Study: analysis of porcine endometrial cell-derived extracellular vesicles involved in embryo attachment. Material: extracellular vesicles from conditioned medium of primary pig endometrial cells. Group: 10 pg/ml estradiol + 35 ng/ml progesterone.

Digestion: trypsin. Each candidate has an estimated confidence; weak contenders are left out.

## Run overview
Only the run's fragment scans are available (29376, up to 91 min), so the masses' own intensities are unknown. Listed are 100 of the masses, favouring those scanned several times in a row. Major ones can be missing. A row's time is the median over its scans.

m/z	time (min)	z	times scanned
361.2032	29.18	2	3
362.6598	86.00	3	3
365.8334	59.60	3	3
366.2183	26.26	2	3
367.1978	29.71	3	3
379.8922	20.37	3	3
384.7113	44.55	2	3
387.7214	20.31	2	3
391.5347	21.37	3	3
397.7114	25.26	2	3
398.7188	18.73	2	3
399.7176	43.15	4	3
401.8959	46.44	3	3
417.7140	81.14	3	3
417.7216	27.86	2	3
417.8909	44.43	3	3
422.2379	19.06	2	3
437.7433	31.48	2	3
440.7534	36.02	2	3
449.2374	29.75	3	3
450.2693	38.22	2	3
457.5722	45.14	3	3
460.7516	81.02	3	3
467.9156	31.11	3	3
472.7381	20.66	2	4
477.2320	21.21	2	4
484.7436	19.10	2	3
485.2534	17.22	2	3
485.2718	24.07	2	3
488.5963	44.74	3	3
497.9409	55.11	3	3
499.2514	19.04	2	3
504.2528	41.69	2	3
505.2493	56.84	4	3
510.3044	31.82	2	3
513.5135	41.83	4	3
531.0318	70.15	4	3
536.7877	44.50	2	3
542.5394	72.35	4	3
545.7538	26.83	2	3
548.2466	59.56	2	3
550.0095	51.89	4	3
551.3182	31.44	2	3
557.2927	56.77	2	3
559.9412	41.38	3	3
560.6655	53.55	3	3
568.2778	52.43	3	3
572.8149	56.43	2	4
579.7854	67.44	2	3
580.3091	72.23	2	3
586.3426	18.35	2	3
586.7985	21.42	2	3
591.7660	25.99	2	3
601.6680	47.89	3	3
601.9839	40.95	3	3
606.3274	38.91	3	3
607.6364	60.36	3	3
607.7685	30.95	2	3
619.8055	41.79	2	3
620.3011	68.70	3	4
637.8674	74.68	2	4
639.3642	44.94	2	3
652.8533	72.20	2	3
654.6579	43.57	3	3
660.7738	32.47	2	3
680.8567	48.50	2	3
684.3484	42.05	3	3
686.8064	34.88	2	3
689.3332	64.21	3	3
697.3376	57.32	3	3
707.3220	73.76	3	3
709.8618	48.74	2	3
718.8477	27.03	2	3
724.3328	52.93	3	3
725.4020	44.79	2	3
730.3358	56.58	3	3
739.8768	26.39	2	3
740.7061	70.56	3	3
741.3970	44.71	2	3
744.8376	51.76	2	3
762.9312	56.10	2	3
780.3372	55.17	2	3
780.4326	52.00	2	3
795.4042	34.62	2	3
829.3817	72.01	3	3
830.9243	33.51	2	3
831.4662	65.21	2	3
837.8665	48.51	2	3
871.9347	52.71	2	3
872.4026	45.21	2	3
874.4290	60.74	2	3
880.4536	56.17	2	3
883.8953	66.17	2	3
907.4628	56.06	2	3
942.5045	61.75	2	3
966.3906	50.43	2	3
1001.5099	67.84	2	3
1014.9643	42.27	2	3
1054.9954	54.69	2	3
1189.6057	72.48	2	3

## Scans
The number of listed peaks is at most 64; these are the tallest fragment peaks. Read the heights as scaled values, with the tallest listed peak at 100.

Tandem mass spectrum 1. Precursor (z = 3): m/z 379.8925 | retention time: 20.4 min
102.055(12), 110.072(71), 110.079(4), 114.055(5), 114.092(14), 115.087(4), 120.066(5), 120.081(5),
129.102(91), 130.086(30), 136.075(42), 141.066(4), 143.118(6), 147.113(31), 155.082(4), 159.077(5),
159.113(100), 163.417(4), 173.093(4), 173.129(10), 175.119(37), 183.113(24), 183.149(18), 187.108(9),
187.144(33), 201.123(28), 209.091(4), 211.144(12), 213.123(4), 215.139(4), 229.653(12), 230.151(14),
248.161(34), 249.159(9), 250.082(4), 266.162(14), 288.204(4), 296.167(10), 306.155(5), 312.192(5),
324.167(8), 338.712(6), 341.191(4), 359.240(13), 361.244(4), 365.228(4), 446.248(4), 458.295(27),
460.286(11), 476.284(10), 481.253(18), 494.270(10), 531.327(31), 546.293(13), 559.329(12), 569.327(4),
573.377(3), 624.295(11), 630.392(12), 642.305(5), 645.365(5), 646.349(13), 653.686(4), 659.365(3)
Potential peptides:
* SVHKVEPITK (near certain, 99%)
Identified fragments:
- imm. E, 102.055
- imm. H, 110.072
- y(1)-H2O, 129.102
- y(1)-NH3, 130.086
- y(1), 147.113
- a(2), 159.113
- b(2), 187.108
- y(4)++, 229.653
- y(2)-H2O, 230.151
- y(2), 248.161
- b(3)-H2O, 306.155
- int(PIT), 312.192
- b(3), 324.167
- y(3), 361.244
- int(VHK), 365.228
- y(4), 458.295
- y(8)++, 476.284
- int(HKVE), 494.270
- y(5)-H2O, 569.327

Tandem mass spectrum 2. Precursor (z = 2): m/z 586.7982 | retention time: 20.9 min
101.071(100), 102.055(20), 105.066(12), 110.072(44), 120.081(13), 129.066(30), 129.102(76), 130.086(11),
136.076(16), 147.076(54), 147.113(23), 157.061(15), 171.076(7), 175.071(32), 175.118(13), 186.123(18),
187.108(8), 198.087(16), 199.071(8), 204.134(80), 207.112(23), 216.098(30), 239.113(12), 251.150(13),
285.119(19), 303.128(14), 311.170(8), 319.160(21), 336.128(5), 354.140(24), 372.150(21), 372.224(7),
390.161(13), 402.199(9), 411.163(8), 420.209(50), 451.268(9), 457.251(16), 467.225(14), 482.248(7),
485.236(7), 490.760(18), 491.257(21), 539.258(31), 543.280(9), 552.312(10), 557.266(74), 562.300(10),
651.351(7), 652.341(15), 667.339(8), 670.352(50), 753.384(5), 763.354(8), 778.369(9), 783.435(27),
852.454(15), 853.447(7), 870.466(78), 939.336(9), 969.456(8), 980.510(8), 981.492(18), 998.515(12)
Potential peptides:
* SSQSLLHTDGK (near certain, 99%)
Identified fragments:
- imm. Q, 101.071
- imm. H, 110.072
- y(1)-H2O, 129.102
- y(1)-NH3, 130.086
- a(2), 147.076
- y(1), 147.113
- b(2)-H2O, 157.061
- b(2), 175.071
- y(2)-H2O, 186.123
- y(2)-NH3, 187.108
- int(SQ-H2O), 198.087
- y(2), 204.134
- int(SQ), 216.098
- int(HT), 239.113
- int(LH), 251.150
- b(3)-H2O, 285.119
- b(3), 303.128
- y(3), 319.160
- int(HTD-H2O), 336.128
- int(HTD), 354.140
- b(4)-H2O, 372.150
- b(4), 390.161
- y(4)-H2O, 402.199
- int(HTDG), 411.163
- y(4), 420.209
- int(SLLH), 451.268
- int(LHTD), 467.225
- b(9)++, 485.236
- y(9)-H2O++, 490.760
- y(9)-NH3++, 491.257
- y(5)-H2O, 539.258
- y(10)++, 543.280
- y(5), 557.266
- y(6)-H2O, 652.341
- y(6), 670.352
- b(7), 753.384
- y(7), 783.435
- y(8)-H2O, 852.454
- y(8)-NH3, 853.447
- y(8), 870.466
- b(9), 969.456
- y(9)-H2O, 980.510
- y(9)-NH3, 981.492
- y(9), 998.515

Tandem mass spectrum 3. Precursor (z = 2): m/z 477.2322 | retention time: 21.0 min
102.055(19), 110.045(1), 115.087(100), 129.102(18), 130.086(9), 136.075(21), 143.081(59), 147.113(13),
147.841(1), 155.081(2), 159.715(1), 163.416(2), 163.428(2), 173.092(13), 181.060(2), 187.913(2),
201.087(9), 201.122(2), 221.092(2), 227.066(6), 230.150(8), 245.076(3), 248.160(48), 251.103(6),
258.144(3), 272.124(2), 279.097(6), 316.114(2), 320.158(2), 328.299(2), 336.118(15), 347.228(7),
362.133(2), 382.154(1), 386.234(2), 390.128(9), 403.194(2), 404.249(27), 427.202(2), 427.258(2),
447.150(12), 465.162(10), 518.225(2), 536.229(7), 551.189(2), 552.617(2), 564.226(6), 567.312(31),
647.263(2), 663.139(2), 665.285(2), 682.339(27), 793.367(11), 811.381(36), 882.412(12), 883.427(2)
Potential peptides:
* AAEDYGVTK (near certain, 99%)
Identified fragments:
- imm. E, 102.055
- a(2), 115.087
- y(1)-H2O, 129.102
- y(1)-NH3, 130.086
- imm. Y, 136.075
- b(2), 143.081
- y(1), 147.113
- int(AE-CO), 173.092
- int(AE), 201.087
- int(VT), 201.122
- int(YG), 221.092
- int(ED-H2O), 227.066
- y(2)-H2O, 230.150
- int(ED), 245.076
- y(2), 248.160
- int(DY-CO), 251.103
- int(GVT), 258.144
- b(3), 272.124
- int(DY), 279.097
- int(AED), 316.114
- int(YGV), 320.158
- int(DYG), 336.118
- y(3), 347.228
- y(4), 404.249
- int(EDYG), 465.162
- y(5), 567.312
- y(6), 682.339
- y(7)-H2O, 793.367
- y(7), 811.381
- y(8), 882.412

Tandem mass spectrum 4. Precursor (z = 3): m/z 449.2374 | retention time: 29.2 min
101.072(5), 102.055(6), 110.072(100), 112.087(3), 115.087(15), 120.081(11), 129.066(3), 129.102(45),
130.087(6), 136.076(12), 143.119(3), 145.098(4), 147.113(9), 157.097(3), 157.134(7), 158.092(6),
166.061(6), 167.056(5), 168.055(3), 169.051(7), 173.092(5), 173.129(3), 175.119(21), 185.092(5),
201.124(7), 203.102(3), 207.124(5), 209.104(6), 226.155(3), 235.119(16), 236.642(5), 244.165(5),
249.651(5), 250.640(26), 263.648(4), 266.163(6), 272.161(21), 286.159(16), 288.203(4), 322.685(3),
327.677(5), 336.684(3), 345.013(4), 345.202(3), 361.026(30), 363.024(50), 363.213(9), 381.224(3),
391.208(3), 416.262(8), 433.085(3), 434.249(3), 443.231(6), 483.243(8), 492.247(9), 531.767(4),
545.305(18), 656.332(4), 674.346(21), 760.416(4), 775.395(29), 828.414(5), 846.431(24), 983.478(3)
Potential peptides:
* HKPHATEEQLR (near certain, 99%)
Identified fragments:
- imm. Q, 101.072
- imm. E, 102.055
- imm. H, 110.072
- imm. R-NH3, 112.087
- int(AT-CO), 145.098
- y(1)-NH3, 158.092
- int(AT), 173.092
- y(1), 175.119
- int(PH-CO), 207.124
- int(HA), 209.104
- int(KP), 226.155
- int(PH), 235.119
- b(4)++, 250.640
- b(2), 266.163
- b(5)++, 286.159
- y(2), 288.203
- b(6)-H2O++, 327.677
- b(6)++, 336.684
- b(3)-H2O, 345.202
- b(3), 363.213
- y(3), 416.262
- int(KPHA), 434.249
- prec-H2O+++, 443.231
- b(4)-NH3, 483.243
- y(8)++, 492.247
- y(9)-H2O++, 531.767
- y(4), 545.305
- y(5)-H2O, 656.332
- y(5), 674.346
- y(6), 775.395
- y(7)-H2O, 828.414
- y(7), 846.431

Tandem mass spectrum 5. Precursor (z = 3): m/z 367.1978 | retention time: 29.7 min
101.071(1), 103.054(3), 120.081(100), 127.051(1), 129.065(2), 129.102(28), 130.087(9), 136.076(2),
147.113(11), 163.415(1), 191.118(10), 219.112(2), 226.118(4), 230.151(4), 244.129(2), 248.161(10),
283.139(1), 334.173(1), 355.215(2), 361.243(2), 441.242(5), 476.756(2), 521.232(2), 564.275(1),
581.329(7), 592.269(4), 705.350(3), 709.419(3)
Potential peptides:
* FAGDKGYLTK (near certain, 99%)
Identified fragments:
- int(AG-CO), 101.071
- imm. F, 120.081
- int(AG), 129.065
- y(1)-H2O, 129.102
- y(1)-NH3, 130.087
- imm. Y, 136.076
- y(1), 147.113
- a(2), 191.118
- b(2), 219.112
- y(2)-H2O, 230.151
- int(DK), 244.129
- y(2), 248.161
- int(GYL), 334.173
- y(6)++, 355.215
- y(3), 361.243
- y(8)++, 441.242
- y(9)++, 476.756
- y(5), 581.329
- y(6), 709.419

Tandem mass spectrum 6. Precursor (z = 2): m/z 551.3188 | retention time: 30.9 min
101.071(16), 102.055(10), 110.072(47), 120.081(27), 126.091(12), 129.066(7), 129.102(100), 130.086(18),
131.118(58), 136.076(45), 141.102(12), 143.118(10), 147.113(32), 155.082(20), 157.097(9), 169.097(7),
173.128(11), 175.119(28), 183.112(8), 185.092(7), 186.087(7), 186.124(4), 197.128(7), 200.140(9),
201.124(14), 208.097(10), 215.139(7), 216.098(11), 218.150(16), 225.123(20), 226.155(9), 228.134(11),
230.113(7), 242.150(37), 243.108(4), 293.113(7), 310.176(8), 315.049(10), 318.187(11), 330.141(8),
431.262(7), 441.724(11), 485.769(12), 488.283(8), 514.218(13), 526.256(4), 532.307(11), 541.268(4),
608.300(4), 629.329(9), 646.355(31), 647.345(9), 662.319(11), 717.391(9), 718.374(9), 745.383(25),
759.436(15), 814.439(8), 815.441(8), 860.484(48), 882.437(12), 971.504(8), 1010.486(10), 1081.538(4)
Potential peptides:
* LQTLNTNVAK (near certain, 99%)
Identified fragments:
- imm. Q, 101.071
- y(1)-H2O, 129.102
- y(1)-NH3, 130.086
- y(1), 147.113
- y(2)-H2O, 200.140
- y(2)-NH3, 201.124
- y(2), 218.150
- b(2)-NH3, 225.123
- b(2), 242.150
- int(NTN), 330.141
- y(4), 431.262
- y(9)-H2O++, 485.769
- y(5), 532.307
- y(6)-NH3, 629.329
- y(6), 646.355
- y(7), 759.436
- y(8), 860.484

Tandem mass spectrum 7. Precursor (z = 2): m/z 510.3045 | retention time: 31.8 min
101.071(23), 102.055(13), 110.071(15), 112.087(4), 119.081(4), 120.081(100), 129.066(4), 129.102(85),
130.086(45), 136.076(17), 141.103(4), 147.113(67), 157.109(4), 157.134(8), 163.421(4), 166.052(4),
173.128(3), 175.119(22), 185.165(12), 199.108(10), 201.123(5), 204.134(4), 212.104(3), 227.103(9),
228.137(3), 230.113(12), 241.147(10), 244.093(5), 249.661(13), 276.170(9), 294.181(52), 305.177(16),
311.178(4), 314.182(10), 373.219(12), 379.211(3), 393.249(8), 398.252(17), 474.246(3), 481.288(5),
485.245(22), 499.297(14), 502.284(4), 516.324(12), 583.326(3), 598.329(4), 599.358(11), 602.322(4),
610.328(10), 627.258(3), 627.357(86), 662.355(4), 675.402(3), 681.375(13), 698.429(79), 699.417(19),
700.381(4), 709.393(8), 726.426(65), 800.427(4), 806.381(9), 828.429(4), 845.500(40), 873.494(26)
Potential peptides:
* RLQTQVFK (near certain, 99%)
Identified fragments:
- imm. Q, 101.071
- imm. R-NH3, 112.087
- imm. F, 120.081
- y(1)-H2O, 129.102
- y(1)-NH3, 130.086
- y(1), 147.113
- int(QT-H2O), 212.104
- int(QT), 230.113
- b(4)-H2O++, 241.147
- y(2)-H2O, 276.170
- y(2), 294.181
- b(5)-H2O++, 305.177
- b(5)++, 314.182
- y(3), 393.249
- b(3), 398.252
- b(4)-H2O, 481.288
- b(4), 499.297
- a(5), 599.358
- b(5)-NH3, 610.328
- b(5), 627.357
- a(6), 698.429
- b(6)-NH3, 709.393
- b(6), 726.426
- a(7), 845.500
- b(7), 873.494

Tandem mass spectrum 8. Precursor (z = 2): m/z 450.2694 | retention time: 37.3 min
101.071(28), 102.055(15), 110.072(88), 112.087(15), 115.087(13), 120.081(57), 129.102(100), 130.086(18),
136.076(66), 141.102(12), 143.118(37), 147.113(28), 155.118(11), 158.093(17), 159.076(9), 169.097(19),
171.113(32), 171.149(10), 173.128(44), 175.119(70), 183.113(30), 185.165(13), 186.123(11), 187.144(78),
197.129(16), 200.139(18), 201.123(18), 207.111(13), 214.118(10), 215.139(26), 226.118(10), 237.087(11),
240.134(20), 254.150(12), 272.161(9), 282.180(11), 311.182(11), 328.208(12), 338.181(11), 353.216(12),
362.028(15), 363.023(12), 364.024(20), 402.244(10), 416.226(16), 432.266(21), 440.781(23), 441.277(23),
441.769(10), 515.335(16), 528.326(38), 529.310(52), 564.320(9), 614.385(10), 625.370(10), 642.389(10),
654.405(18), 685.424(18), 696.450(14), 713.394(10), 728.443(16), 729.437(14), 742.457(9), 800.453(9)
Potential peptides:
* GTVLLSGPR (very likely, 85%)
Identified fragments:
- imm. R-NH3, 112.087
- y(1)-NH3, 158.093
- b(2), 159.076
- y(1), 175.119
- b(3)-H2O, 240.134
- y(3)-H2O, 311.182
- b(4)-H2O, 353.216
- y(4), 416.226
- y(5), 529.310
- y(6)-NH3, 625.370
- y(6), 642.389

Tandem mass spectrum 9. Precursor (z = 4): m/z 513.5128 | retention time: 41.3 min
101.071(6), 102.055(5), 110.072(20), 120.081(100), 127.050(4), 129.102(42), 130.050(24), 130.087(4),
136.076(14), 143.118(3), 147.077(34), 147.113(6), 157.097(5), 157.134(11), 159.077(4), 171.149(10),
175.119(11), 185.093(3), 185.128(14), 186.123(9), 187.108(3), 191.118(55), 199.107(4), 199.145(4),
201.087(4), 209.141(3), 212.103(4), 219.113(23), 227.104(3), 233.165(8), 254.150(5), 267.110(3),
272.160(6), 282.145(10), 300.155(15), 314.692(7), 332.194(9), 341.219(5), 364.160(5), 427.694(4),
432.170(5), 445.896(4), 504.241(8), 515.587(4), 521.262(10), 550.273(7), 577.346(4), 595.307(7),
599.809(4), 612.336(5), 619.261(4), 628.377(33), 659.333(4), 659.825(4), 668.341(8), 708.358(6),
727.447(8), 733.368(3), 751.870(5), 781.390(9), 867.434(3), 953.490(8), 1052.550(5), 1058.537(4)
Potential peptides:
* AFLASPEHVNRP[Oxidation]INGNGKN (long shot, 25%)
* AFLASPEH[Oxidation]VNRPINGNGKN (long shot, 5%)
Too few site-determining ions to place the modification firmly.
Identified fragments (best match):
- imm. E, 102.055
- imm. H, 110.072
- imm. F, 120.081
- a(2), 191.118
- b(2), 219.113
- int(LAS-H2O), 254.150
- int(LAS), 272.160
- b(3), 332.194
- int(PEH), 364.160
- b(12)+++, 445.896
- y(14)+++, 521.262
- y(10)++, 550.273
- y(11)++, 599.809
- b(12)-H2O++, 659.333
- b(12)-NH3++, 659.825
- b(12)++, 668.341
- int(PEHVNR), 733.368
- y(14)++, 781.390
- b(16)++, 867.434

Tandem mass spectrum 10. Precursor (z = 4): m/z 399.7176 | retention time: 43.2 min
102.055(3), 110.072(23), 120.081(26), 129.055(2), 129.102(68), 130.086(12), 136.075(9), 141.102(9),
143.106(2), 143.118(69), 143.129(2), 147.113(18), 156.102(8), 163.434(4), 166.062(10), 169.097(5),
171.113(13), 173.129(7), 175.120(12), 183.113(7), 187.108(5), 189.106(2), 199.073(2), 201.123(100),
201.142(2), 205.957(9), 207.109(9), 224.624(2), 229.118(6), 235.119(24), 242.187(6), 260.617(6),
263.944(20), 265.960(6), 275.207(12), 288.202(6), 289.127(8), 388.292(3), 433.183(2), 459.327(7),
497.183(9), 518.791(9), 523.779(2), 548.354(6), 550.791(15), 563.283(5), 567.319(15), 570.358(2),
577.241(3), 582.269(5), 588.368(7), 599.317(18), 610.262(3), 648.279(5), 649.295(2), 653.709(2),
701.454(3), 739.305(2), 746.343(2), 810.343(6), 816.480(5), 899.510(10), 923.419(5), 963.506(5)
Potential peptides:
* AVDIPHM[Oxidation]DIEALKK (near certain, 99%)
Identified fragments:
- imm. E, 102.055
- imm. H, 110.072
- y(1)-H2O, 129.102
- y(1)-NH3, 130.086
- a(2), 143.118
- y(1), 147.113
- b(2), 171.113
- y(2), 275.207
- y(3), 388.292
- y(4), 459.327
- int(PHM[Oxidation]D), 497.183
- y(9)-CH4SO++, 518.791
- y(9)++, 550.791
- y(10)-CH4SO++, 567.319
- y(5)-H2O, 570.358
- y(5), 588.368
- y(10)++, 599.317
- int(PHM[Oxidation]DI), 610.262
- y(6), 701.454
- int(PHM[Oxidation]DIE), 739.305
- y(7), 816.480
- y(8), 963.506

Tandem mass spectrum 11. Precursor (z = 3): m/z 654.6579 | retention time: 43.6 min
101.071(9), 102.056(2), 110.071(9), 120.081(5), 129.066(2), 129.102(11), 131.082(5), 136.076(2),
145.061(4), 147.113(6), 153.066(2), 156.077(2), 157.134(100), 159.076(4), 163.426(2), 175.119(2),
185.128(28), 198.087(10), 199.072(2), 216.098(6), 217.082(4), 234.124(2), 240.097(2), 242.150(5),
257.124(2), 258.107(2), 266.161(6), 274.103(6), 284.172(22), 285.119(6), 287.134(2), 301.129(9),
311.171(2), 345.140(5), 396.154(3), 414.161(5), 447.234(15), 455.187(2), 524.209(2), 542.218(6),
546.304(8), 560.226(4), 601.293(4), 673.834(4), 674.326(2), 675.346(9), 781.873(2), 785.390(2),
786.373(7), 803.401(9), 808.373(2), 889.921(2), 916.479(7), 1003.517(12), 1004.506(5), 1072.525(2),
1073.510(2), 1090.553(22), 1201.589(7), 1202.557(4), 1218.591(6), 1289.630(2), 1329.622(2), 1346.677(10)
Potential peptides:
* AIGSASEGAQSSLQEVYHK (near certain, 99%)
Identified fragments:
- imm. Q, 101.071
- imm. E, 102.056
- imm. H, 110.071
- int(GA), 129.066
- y(1)-H2O, 129.102
- int(SA-CO), 131.082
- imm. Y, 136.076
- int(GS), 145.061
- y(1), 147.113
- a(2), 157.134
- int(SA), 159.076
- b(2), 185.128
- int(QS-H2O), 198.087
- int(SE-H2O), 199.072
- int(QS), 216.098
- int(SE), 217.082
- int(QE-H2O), 240.097
- b(3), 242.150
- int(GAQ), 257.124
- int(QE), 258.107
- y(2)-H2O, 266.161
- int(SEG), 274.103
- y(2), 284.172
- int(AQS), 287.134
- int(YH), 301.129
- b(4)-H2O, 311.171
- int(ASEG), 345.140
- y(3), 447.234
- y(4), 546.304
- y(10)-NH3++, 601.293
- y(12)++, 673.834
- y(5), 675.346
- y(14)++, 781.873
- y(6)-H2O, 785.390
- y(6)-NH3, 786.373
- y(6), 803.401
- y(7), 916.479
- y(8), 1003.517
- y(9)-H2O, 1072.525
- y(9)-NH3, 1073.510
- y(9), 1090.553
- y(10)-NH3, 1201.589
- y(10), 1218.591
- y(11), 1289.630
- y(12)-NH3, 1329.622
- y(12), 1346.677

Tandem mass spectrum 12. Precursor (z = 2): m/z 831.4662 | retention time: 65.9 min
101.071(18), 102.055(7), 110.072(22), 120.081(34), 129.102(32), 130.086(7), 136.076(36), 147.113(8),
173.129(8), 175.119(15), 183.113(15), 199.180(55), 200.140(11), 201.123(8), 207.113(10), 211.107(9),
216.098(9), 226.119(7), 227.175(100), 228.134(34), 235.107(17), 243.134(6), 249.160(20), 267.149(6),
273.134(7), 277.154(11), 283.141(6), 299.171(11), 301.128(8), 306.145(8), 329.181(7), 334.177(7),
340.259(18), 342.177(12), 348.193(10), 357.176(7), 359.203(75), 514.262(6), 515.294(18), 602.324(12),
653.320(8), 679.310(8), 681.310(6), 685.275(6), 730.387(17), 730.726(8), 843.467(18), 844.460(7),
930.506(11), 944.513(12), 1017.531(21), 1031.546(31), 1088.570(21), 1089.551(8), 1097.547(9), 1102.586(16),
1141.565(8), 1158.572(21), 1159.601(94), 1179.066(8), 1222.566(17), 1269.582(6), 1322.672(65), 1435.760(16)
Potential peptides:
* LLIYAASSLQSGVPSR (near certain, 99%)
Identified fragments:
- imm. Q, 101.071
- imm. Y, 136.076
- int(SL-CO), 173.129
- y(1), 175.119
- int(SL-H2O), 183.113
- a(2), 199.180
- int(SL), 201.123
- int(YA-CO), 207.113
- int(QS), 216.098
- b(2), 227.175
- int(YA), 235.107
- int(IY-CO), 249.160
- int(IY), 277.154
- int(YAA), 306.145
- int(SLQ), 329.181
- b(3), 340.259
- y(3)-NH3, 342.177
- int(IYA), 348.193
- y(3), 359.203
- y(5), 515.294
- y(6), 602.324
- y(13)-NH3++, 653.320
- y(7), 730.387
- y(8), 843.467
- y(9), 930.506
- y(10), 1017.531
- y(11), 1088.570
- y(12), 1159.601
- y(13), 1322.672
- y(14), 1435.760

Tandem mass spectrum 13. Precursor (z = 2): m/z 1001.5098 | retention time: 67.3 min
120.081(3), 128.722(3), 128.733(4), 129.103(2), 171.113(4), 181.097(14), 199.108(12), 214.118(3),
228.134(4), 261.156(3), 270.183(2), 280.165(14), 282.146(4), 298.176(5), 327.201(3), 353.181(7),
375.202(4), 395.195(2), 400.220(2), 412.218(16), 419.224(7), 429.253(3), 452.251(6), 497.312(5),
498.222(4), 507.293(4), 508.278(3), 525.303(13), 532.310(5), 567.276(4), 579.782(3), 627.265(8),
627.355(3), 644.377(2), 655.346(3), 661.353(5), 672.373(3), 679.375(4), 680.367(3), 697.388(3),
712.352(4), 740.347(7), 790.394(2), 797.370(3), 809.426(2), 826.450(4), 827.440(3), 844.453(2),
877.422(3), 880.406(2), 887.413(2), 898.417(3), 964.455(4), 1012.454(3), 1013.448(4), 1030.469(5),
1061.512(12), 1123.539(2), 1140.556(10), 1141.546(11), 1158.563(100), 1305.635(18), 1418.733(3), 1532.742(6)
Potential peptides:
* ATPTVNLFPPSSEELGTNK (near certain, 99%)
Identified fragments:
- imm. F, 120.081
- y(1)-H2O, 129.103
- int(LG), 171.113
- int(TP-H2O), 181.097
- int(TP), 199.108
- int(VN), 214.118
- int(NL), 228.134
- y(2), 261.156
- int(PTV-H2O), 280.165
- int(PPS), 282.146
- int(PTV), 298.176
- int(VNL), 327.201
- b(4)-H2O, 353.181
- int(NLF), 375.202
- int(PTVN), 412.218
- y(4), 419.224
- b(5)-H2O, 452.251
- int(PPSSE), 498.222
- int(PTVNL), 525.303
- y(5), 532.310
- b(6)-NH3, 567.276
- y(11)++, 579.782
- int(PPSSEE), 627.265
- y(6), 661.353
- int(PTVNLF), 672.373
- b(7)-H2O, 679.375
- b(7)-NH3, 680.367
- b(7), 697.388
- y(7), 790.394
- b(8)-H2O, 826.450
- b(8)-NH3, 827.440
- b(8), 844.453
- y(8), 877.422
- y(9), 964.455
- y(10), 1061.512
- y(11)-H2O, 1140.556
- y(11)-NH3, 1141.546
- y(11), 1158.563
- y(12), 1305.635
- y(13), 1418.733
- y(14), 1532.742

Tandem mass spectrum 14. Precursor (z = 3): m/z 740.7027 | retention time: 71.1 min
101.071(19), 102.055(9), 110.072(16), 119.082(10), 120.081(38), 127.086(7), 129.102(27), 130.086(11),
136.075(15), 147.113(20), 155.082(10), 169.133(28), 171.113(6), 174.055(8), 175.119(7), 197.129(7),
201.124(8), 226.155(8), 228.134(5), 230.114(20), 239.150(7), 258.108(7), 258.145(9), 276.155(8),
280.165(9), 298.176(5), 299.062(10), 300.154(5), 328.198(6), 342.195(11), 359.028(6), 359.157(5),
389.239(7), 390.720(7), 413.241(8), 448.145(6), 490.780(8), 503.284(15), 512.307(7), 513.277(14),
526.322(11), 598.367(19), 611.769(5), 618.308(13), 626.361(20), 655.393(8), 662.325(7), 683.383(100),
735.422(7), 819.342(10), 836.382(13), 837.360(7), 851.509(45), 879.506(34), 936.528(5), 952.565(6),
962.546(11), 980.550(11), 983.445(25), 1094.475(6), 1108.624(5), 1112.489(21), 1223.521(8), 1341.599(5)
Potential peptides:
* VREQLGPVTQEFW[Dioxidation]DNLEK (very likely, 90%)
Identified fragments:
- imm. Q, 101.071
- imm. E, 102.055
- b(2)-NH3++, 120.081
- int(GP-CO), 127.086
- y(1)-H2O, 129.102
- y(1)-NH3, 130.086
- y(1), 147.113
- int(GP), 155.082
- int(PV-CO), 169.133
- int(LG), 171.113
- int(PV), 197.129
- int(VT), 201.124
- int(NL), 228.134
- int(TQ), 230.114
- b(2)-NH3, 239.150
- int(EQ), 258.108
- y(2)-H2O, 258.145
- y(2), 276.155
- int(PVT-H2O), 280.165
- int(PVT), 298.176
- b(6)++, 342.195
- int(TQE), 359.157
- y(3), 389.239
- b(7)++, 390.720
- int(W[Dioxidation]DN), 448.145
- b(9)++, 490.780
- y(4), 503.284
- b(4), 513.277
- a(5), 598.367
- y(9)-H2O++, 611.769
- y(5), 618.308
- b(5), 626.361
- b(6), 683.383
- y(6), 836.382
- a(8), 851.509
- b(8), 879.506
- b(9)-H2O, 962.546
- b(9), 980.550
- y(7), 983.445
- y(8)-H2O, 1094.475
- y(8), 1112.489
- y(9)-NH3, 1223.521
- y(10), 1341.599

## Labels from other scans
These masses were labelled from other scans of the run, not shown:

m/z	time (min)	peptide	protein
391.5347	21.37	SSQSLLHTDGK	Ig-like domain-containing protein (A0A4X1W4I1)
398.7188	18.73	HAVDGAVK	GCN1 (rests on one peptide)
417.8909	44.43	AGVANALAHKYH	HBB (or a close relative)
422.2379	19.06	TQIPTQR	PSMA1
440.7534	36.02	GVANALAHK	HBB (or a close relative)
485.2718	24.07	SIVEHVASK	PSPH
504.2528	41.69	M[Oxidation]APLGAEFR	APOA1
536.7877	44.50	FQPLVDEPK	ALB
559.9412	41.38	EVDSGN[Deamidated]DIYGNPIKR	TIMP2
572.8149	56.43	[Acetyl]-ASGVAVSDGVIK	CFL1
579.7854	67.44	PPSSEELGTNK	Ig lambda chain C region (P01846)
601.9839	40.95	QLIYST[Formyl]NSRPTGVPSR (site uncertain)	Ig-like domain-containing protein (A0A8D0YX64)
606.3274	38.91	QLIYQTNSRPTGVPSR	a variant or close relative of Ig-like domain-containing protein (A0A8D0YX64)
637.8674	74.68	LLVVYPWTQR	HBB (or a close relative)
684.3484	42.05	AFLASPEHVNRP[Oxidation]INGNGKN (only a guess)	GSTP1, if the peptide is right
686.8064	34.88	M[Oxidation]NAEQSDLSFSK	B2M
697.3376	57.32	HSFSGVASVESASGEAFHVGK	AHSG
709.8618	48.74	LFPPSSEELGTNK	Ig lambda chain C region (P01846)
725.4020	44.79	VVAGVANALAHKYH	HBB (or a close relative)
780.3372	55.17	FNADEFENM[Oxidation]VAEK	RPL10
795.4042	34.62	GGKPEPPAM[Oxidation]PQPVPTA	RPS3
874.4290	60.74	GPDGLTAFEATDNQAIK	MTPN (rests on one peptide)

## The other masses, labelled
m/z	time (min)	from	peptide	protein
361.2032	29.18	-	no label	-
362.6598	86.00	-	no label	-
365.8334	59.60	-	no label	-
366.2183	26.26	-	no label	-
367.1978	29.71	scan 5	FAGDKGYLTK	S100A10
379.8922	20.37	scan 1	SVHKVEPITK	PSMA2
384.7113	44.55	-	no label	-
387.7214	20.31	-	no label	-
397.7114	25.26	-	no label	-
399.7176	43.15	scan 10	AVDIPHM[Oxidation]DIEALKK	RPL10A
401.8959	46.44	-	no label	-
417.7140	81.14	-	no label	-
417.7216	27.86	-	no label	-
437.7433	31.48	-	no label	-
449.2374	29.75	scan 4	HKPHATEEQLR	ALB
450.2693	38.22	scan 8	GTVLLSGPR	RPL18
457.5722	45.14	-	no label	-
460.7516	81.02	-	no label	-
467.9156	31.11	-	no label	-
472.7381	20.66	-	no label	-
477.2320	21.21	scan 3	AAEDYGVTK	TAGLN
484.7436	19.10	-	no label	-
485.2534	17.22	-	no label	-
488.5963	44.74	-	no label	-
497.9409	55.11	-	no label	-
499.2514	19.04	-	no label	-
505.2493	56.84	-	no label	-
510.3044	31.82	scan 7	RLQTQVFK	RPS9
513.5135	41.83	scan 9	AFLASPEHVNRP[Oxidation]INGNGKN (only a guess)	GSTP1, if the peptide is right
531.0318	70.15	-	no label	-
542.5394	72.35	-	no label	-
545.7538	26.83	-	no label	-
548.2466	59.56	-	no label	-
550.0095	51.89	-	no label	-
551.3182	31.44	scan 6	LQTLNTNVAK	ALPL
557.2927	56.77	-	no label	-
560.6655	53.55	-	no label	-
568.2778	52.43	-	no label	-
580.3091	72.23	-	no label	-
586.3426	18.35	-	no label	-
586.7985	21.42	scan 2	SSQSLLHTDGK	Ig-like domain-containing protein (A0A4X1W4I1)
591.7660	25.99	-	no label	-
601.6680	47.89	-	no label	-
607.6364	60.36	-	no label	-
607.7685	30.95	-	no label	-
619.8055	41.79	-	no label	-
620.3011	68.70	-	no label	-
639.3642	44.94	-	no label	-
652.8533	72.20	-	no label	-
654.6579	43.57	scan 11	AIGSASEGAQSSLQEVYHK	PSMA5
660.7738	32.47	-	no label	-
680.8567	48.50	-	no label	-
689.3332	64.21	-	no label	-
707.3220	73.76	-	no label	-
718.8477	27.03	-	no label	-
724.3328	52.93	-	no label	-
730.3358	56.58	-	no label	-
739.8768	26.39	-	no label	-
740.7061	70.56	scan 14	VREQLGPVTQEFW[Dioxidation]DNLEK	APOA1
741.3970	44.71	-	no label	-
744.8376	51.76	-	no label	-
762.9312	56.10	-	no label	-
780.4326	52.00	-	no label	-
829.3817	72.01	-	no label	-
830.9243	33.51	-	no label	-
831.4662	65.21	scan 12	LLIYAASSLQSGVPSR	Ig-like domain-containing protein (A0A287AA42)
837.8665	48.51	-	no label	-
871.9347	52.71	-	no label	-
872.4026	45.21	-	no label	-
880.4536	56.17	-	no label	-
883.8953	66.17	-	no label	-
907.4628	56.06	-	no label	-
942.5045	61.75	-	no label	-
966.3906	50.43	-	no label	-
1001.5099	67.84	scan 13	ATPTVNLFPPSSEELGTNK	a variant or close relative of Ig lambda chain C region (P01846)
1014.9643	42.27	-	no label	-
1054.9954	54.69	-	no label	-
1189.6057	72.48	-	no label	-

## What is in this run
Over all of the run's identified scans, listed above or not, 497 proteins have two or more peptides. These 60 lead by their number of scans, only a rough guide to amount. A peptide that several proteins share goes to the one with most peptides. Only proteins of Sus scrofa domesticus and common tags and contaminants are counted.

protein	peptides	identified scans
Hemoglobin subunit beta (HBB, P02067)	67	415
Hemoglobin subunit alpha (HBA, P01965)	60	319
Ig lambda chain C region (P01846)	16	146
Ig-like domain-containing protein (A0A4X1W4H6)	36	132
Albumin (ALB, P08835)	53	124
Ig-like domain-containing protein (A0A8D0YX64)	21	74
Apolipoprotein A-I (APOA1, P18648)	30	73
Trypsin (P00761)	21	69
Keratin, type II cytoskeletal 1 (KRT1, P04264, Homo sapiens), a common contaminant	36	61
Transgelin (TAGLN, A0A8D0K2G7)	23	53
Uncharacterized protein (A0A8D1PCL8)	23	52
Keratin, type I cytoskeletal 9 (KRT9, P35527, Homo sapiens), a common contaminant	22	50
Ig-like domain-containing protein (A0A287AA42)	19	40
IgG heavy chain (IGHG, L8B0R9)	21	36
Alpha-2-macroglobulin (A0A480SMD8)	24	34
ARF GTPase 3 (A0A8D1CVJ7)	13	34
Peroxiredoxin-1 (PRDX1, A0A8D0JVJ6)	15	31
Erythrocyte band 7 integral membrane protein isoform a (STOM_tv1, K9J6J2)	12	31
Peptidyl-prolyl cis-trans isomerase A (PPIA, P62936)	10	31
Complement C3 (C3, P01025)	20	28
Nucleoside diphosphate kinase B (NME2, Q2EN76)	14	28
14-3-3 protein epsilon (CRK, A0A8D0U348)	17	26
Ras-related protein Rab-11A (RAB11A, Q52NJ1)	15	25
Triosephosphate isomerase (TPI1, Q29371)	14	25
Phosphoserine phosphatase (PSPH, D0G7E3)	12	25
Ferritin (FTH1, A0A8D1KMQ5)	10	25
Serotransferrin (TF, P09571)	20	24
Actin, cytoplasmic 1 (ACTB, Q6QAQ1)	12	24
Peroxiredoxin-2 (PRDX2, P52552)	11	24
Tyrosine 3-monooxygenase/tryptophan 5-monooxygenase activation protein zeta (YWHAZ, A0A8D0K004)	10	24
GTP-binding nuclear protein Ran (RAN, A0A8D0UQQ6)	10	24
Heat shock protein HSP 90-alpha (HSP90AA1, O02705)	15	23
Glyceraldehyde-3-phosphate dehydrogenase (GAPDH, P00355)	14	23
Polyubiquitin-C (UBC, P0CG68) (or a close relative)	6	23
Heat shock protein beta-1 (HSPB1, Q5S1U1)	12	22
Carbonic anhydrase (CA1, A0A8D0JYP3)	11	22
Myosin regulatory light polypeptide 9 (MYL9, P29269)	10	22
Mucin 4, cell surface associated (A0A4X1TT25)	10	22
Metalloproteinase inhibitor 2 (TIMP2, A0A8D0VE17)	8	22
Proteasome subunit alpha type (PSMA3, A0A8D1FZC6)	10	21
Glutathione S-transferase P (GSTP1, P80031)	8	21
Uncharacterized protein (A0A8D0HUW8)	5	21
Annexin A2 (ANXA2, P19620)	15	20
Ceruloplasmin (I3VKE6)	15	20
Proteasome subunit alpha type (PSMA1, A0A8D1HZD4)	12	20
small monomeric GTPase (RALB, A0A8D0N7J2)	12	20
Histone H4 (P62802)	6	20
Profilin (PFN1, F1RFY1)	6	20
40S ribosomal protein S4 (RPS4X, A0A8D0MBB3)	12	18
Alkaline phosphatase (ALPL, A0A8D1WF37)	11	18
Ras homolog family member A (RHOA, I3LVS7)	11	18
Tyrosine 3-monooxygenase/tryptophan 5-monooxygenase activation protein, beta (YWHAB, A0A0B8RVD2)	10	18
Histone H2B (A0A8W4FCQ5)	9	18
Keratin, type I cytoskeletal 14 (KRT14, P02533, Homo sapiens), a common contaminant	10	17
Ferritin (A0A4X1VYT5)	9	17
Proteasome subunit alpha type (PSMA2, A0A8D0RKI8)	8	17
Beta-2-microglobulin (B2M, Q07717)	5	17
Acid ceramidase (FRG1, A0A8D0NXU0)	5	17
Small ribosomal subunit protein uS13 (RPS18, P62272)	10	16
Cofilin-1 (CFL1, P10668)	9	16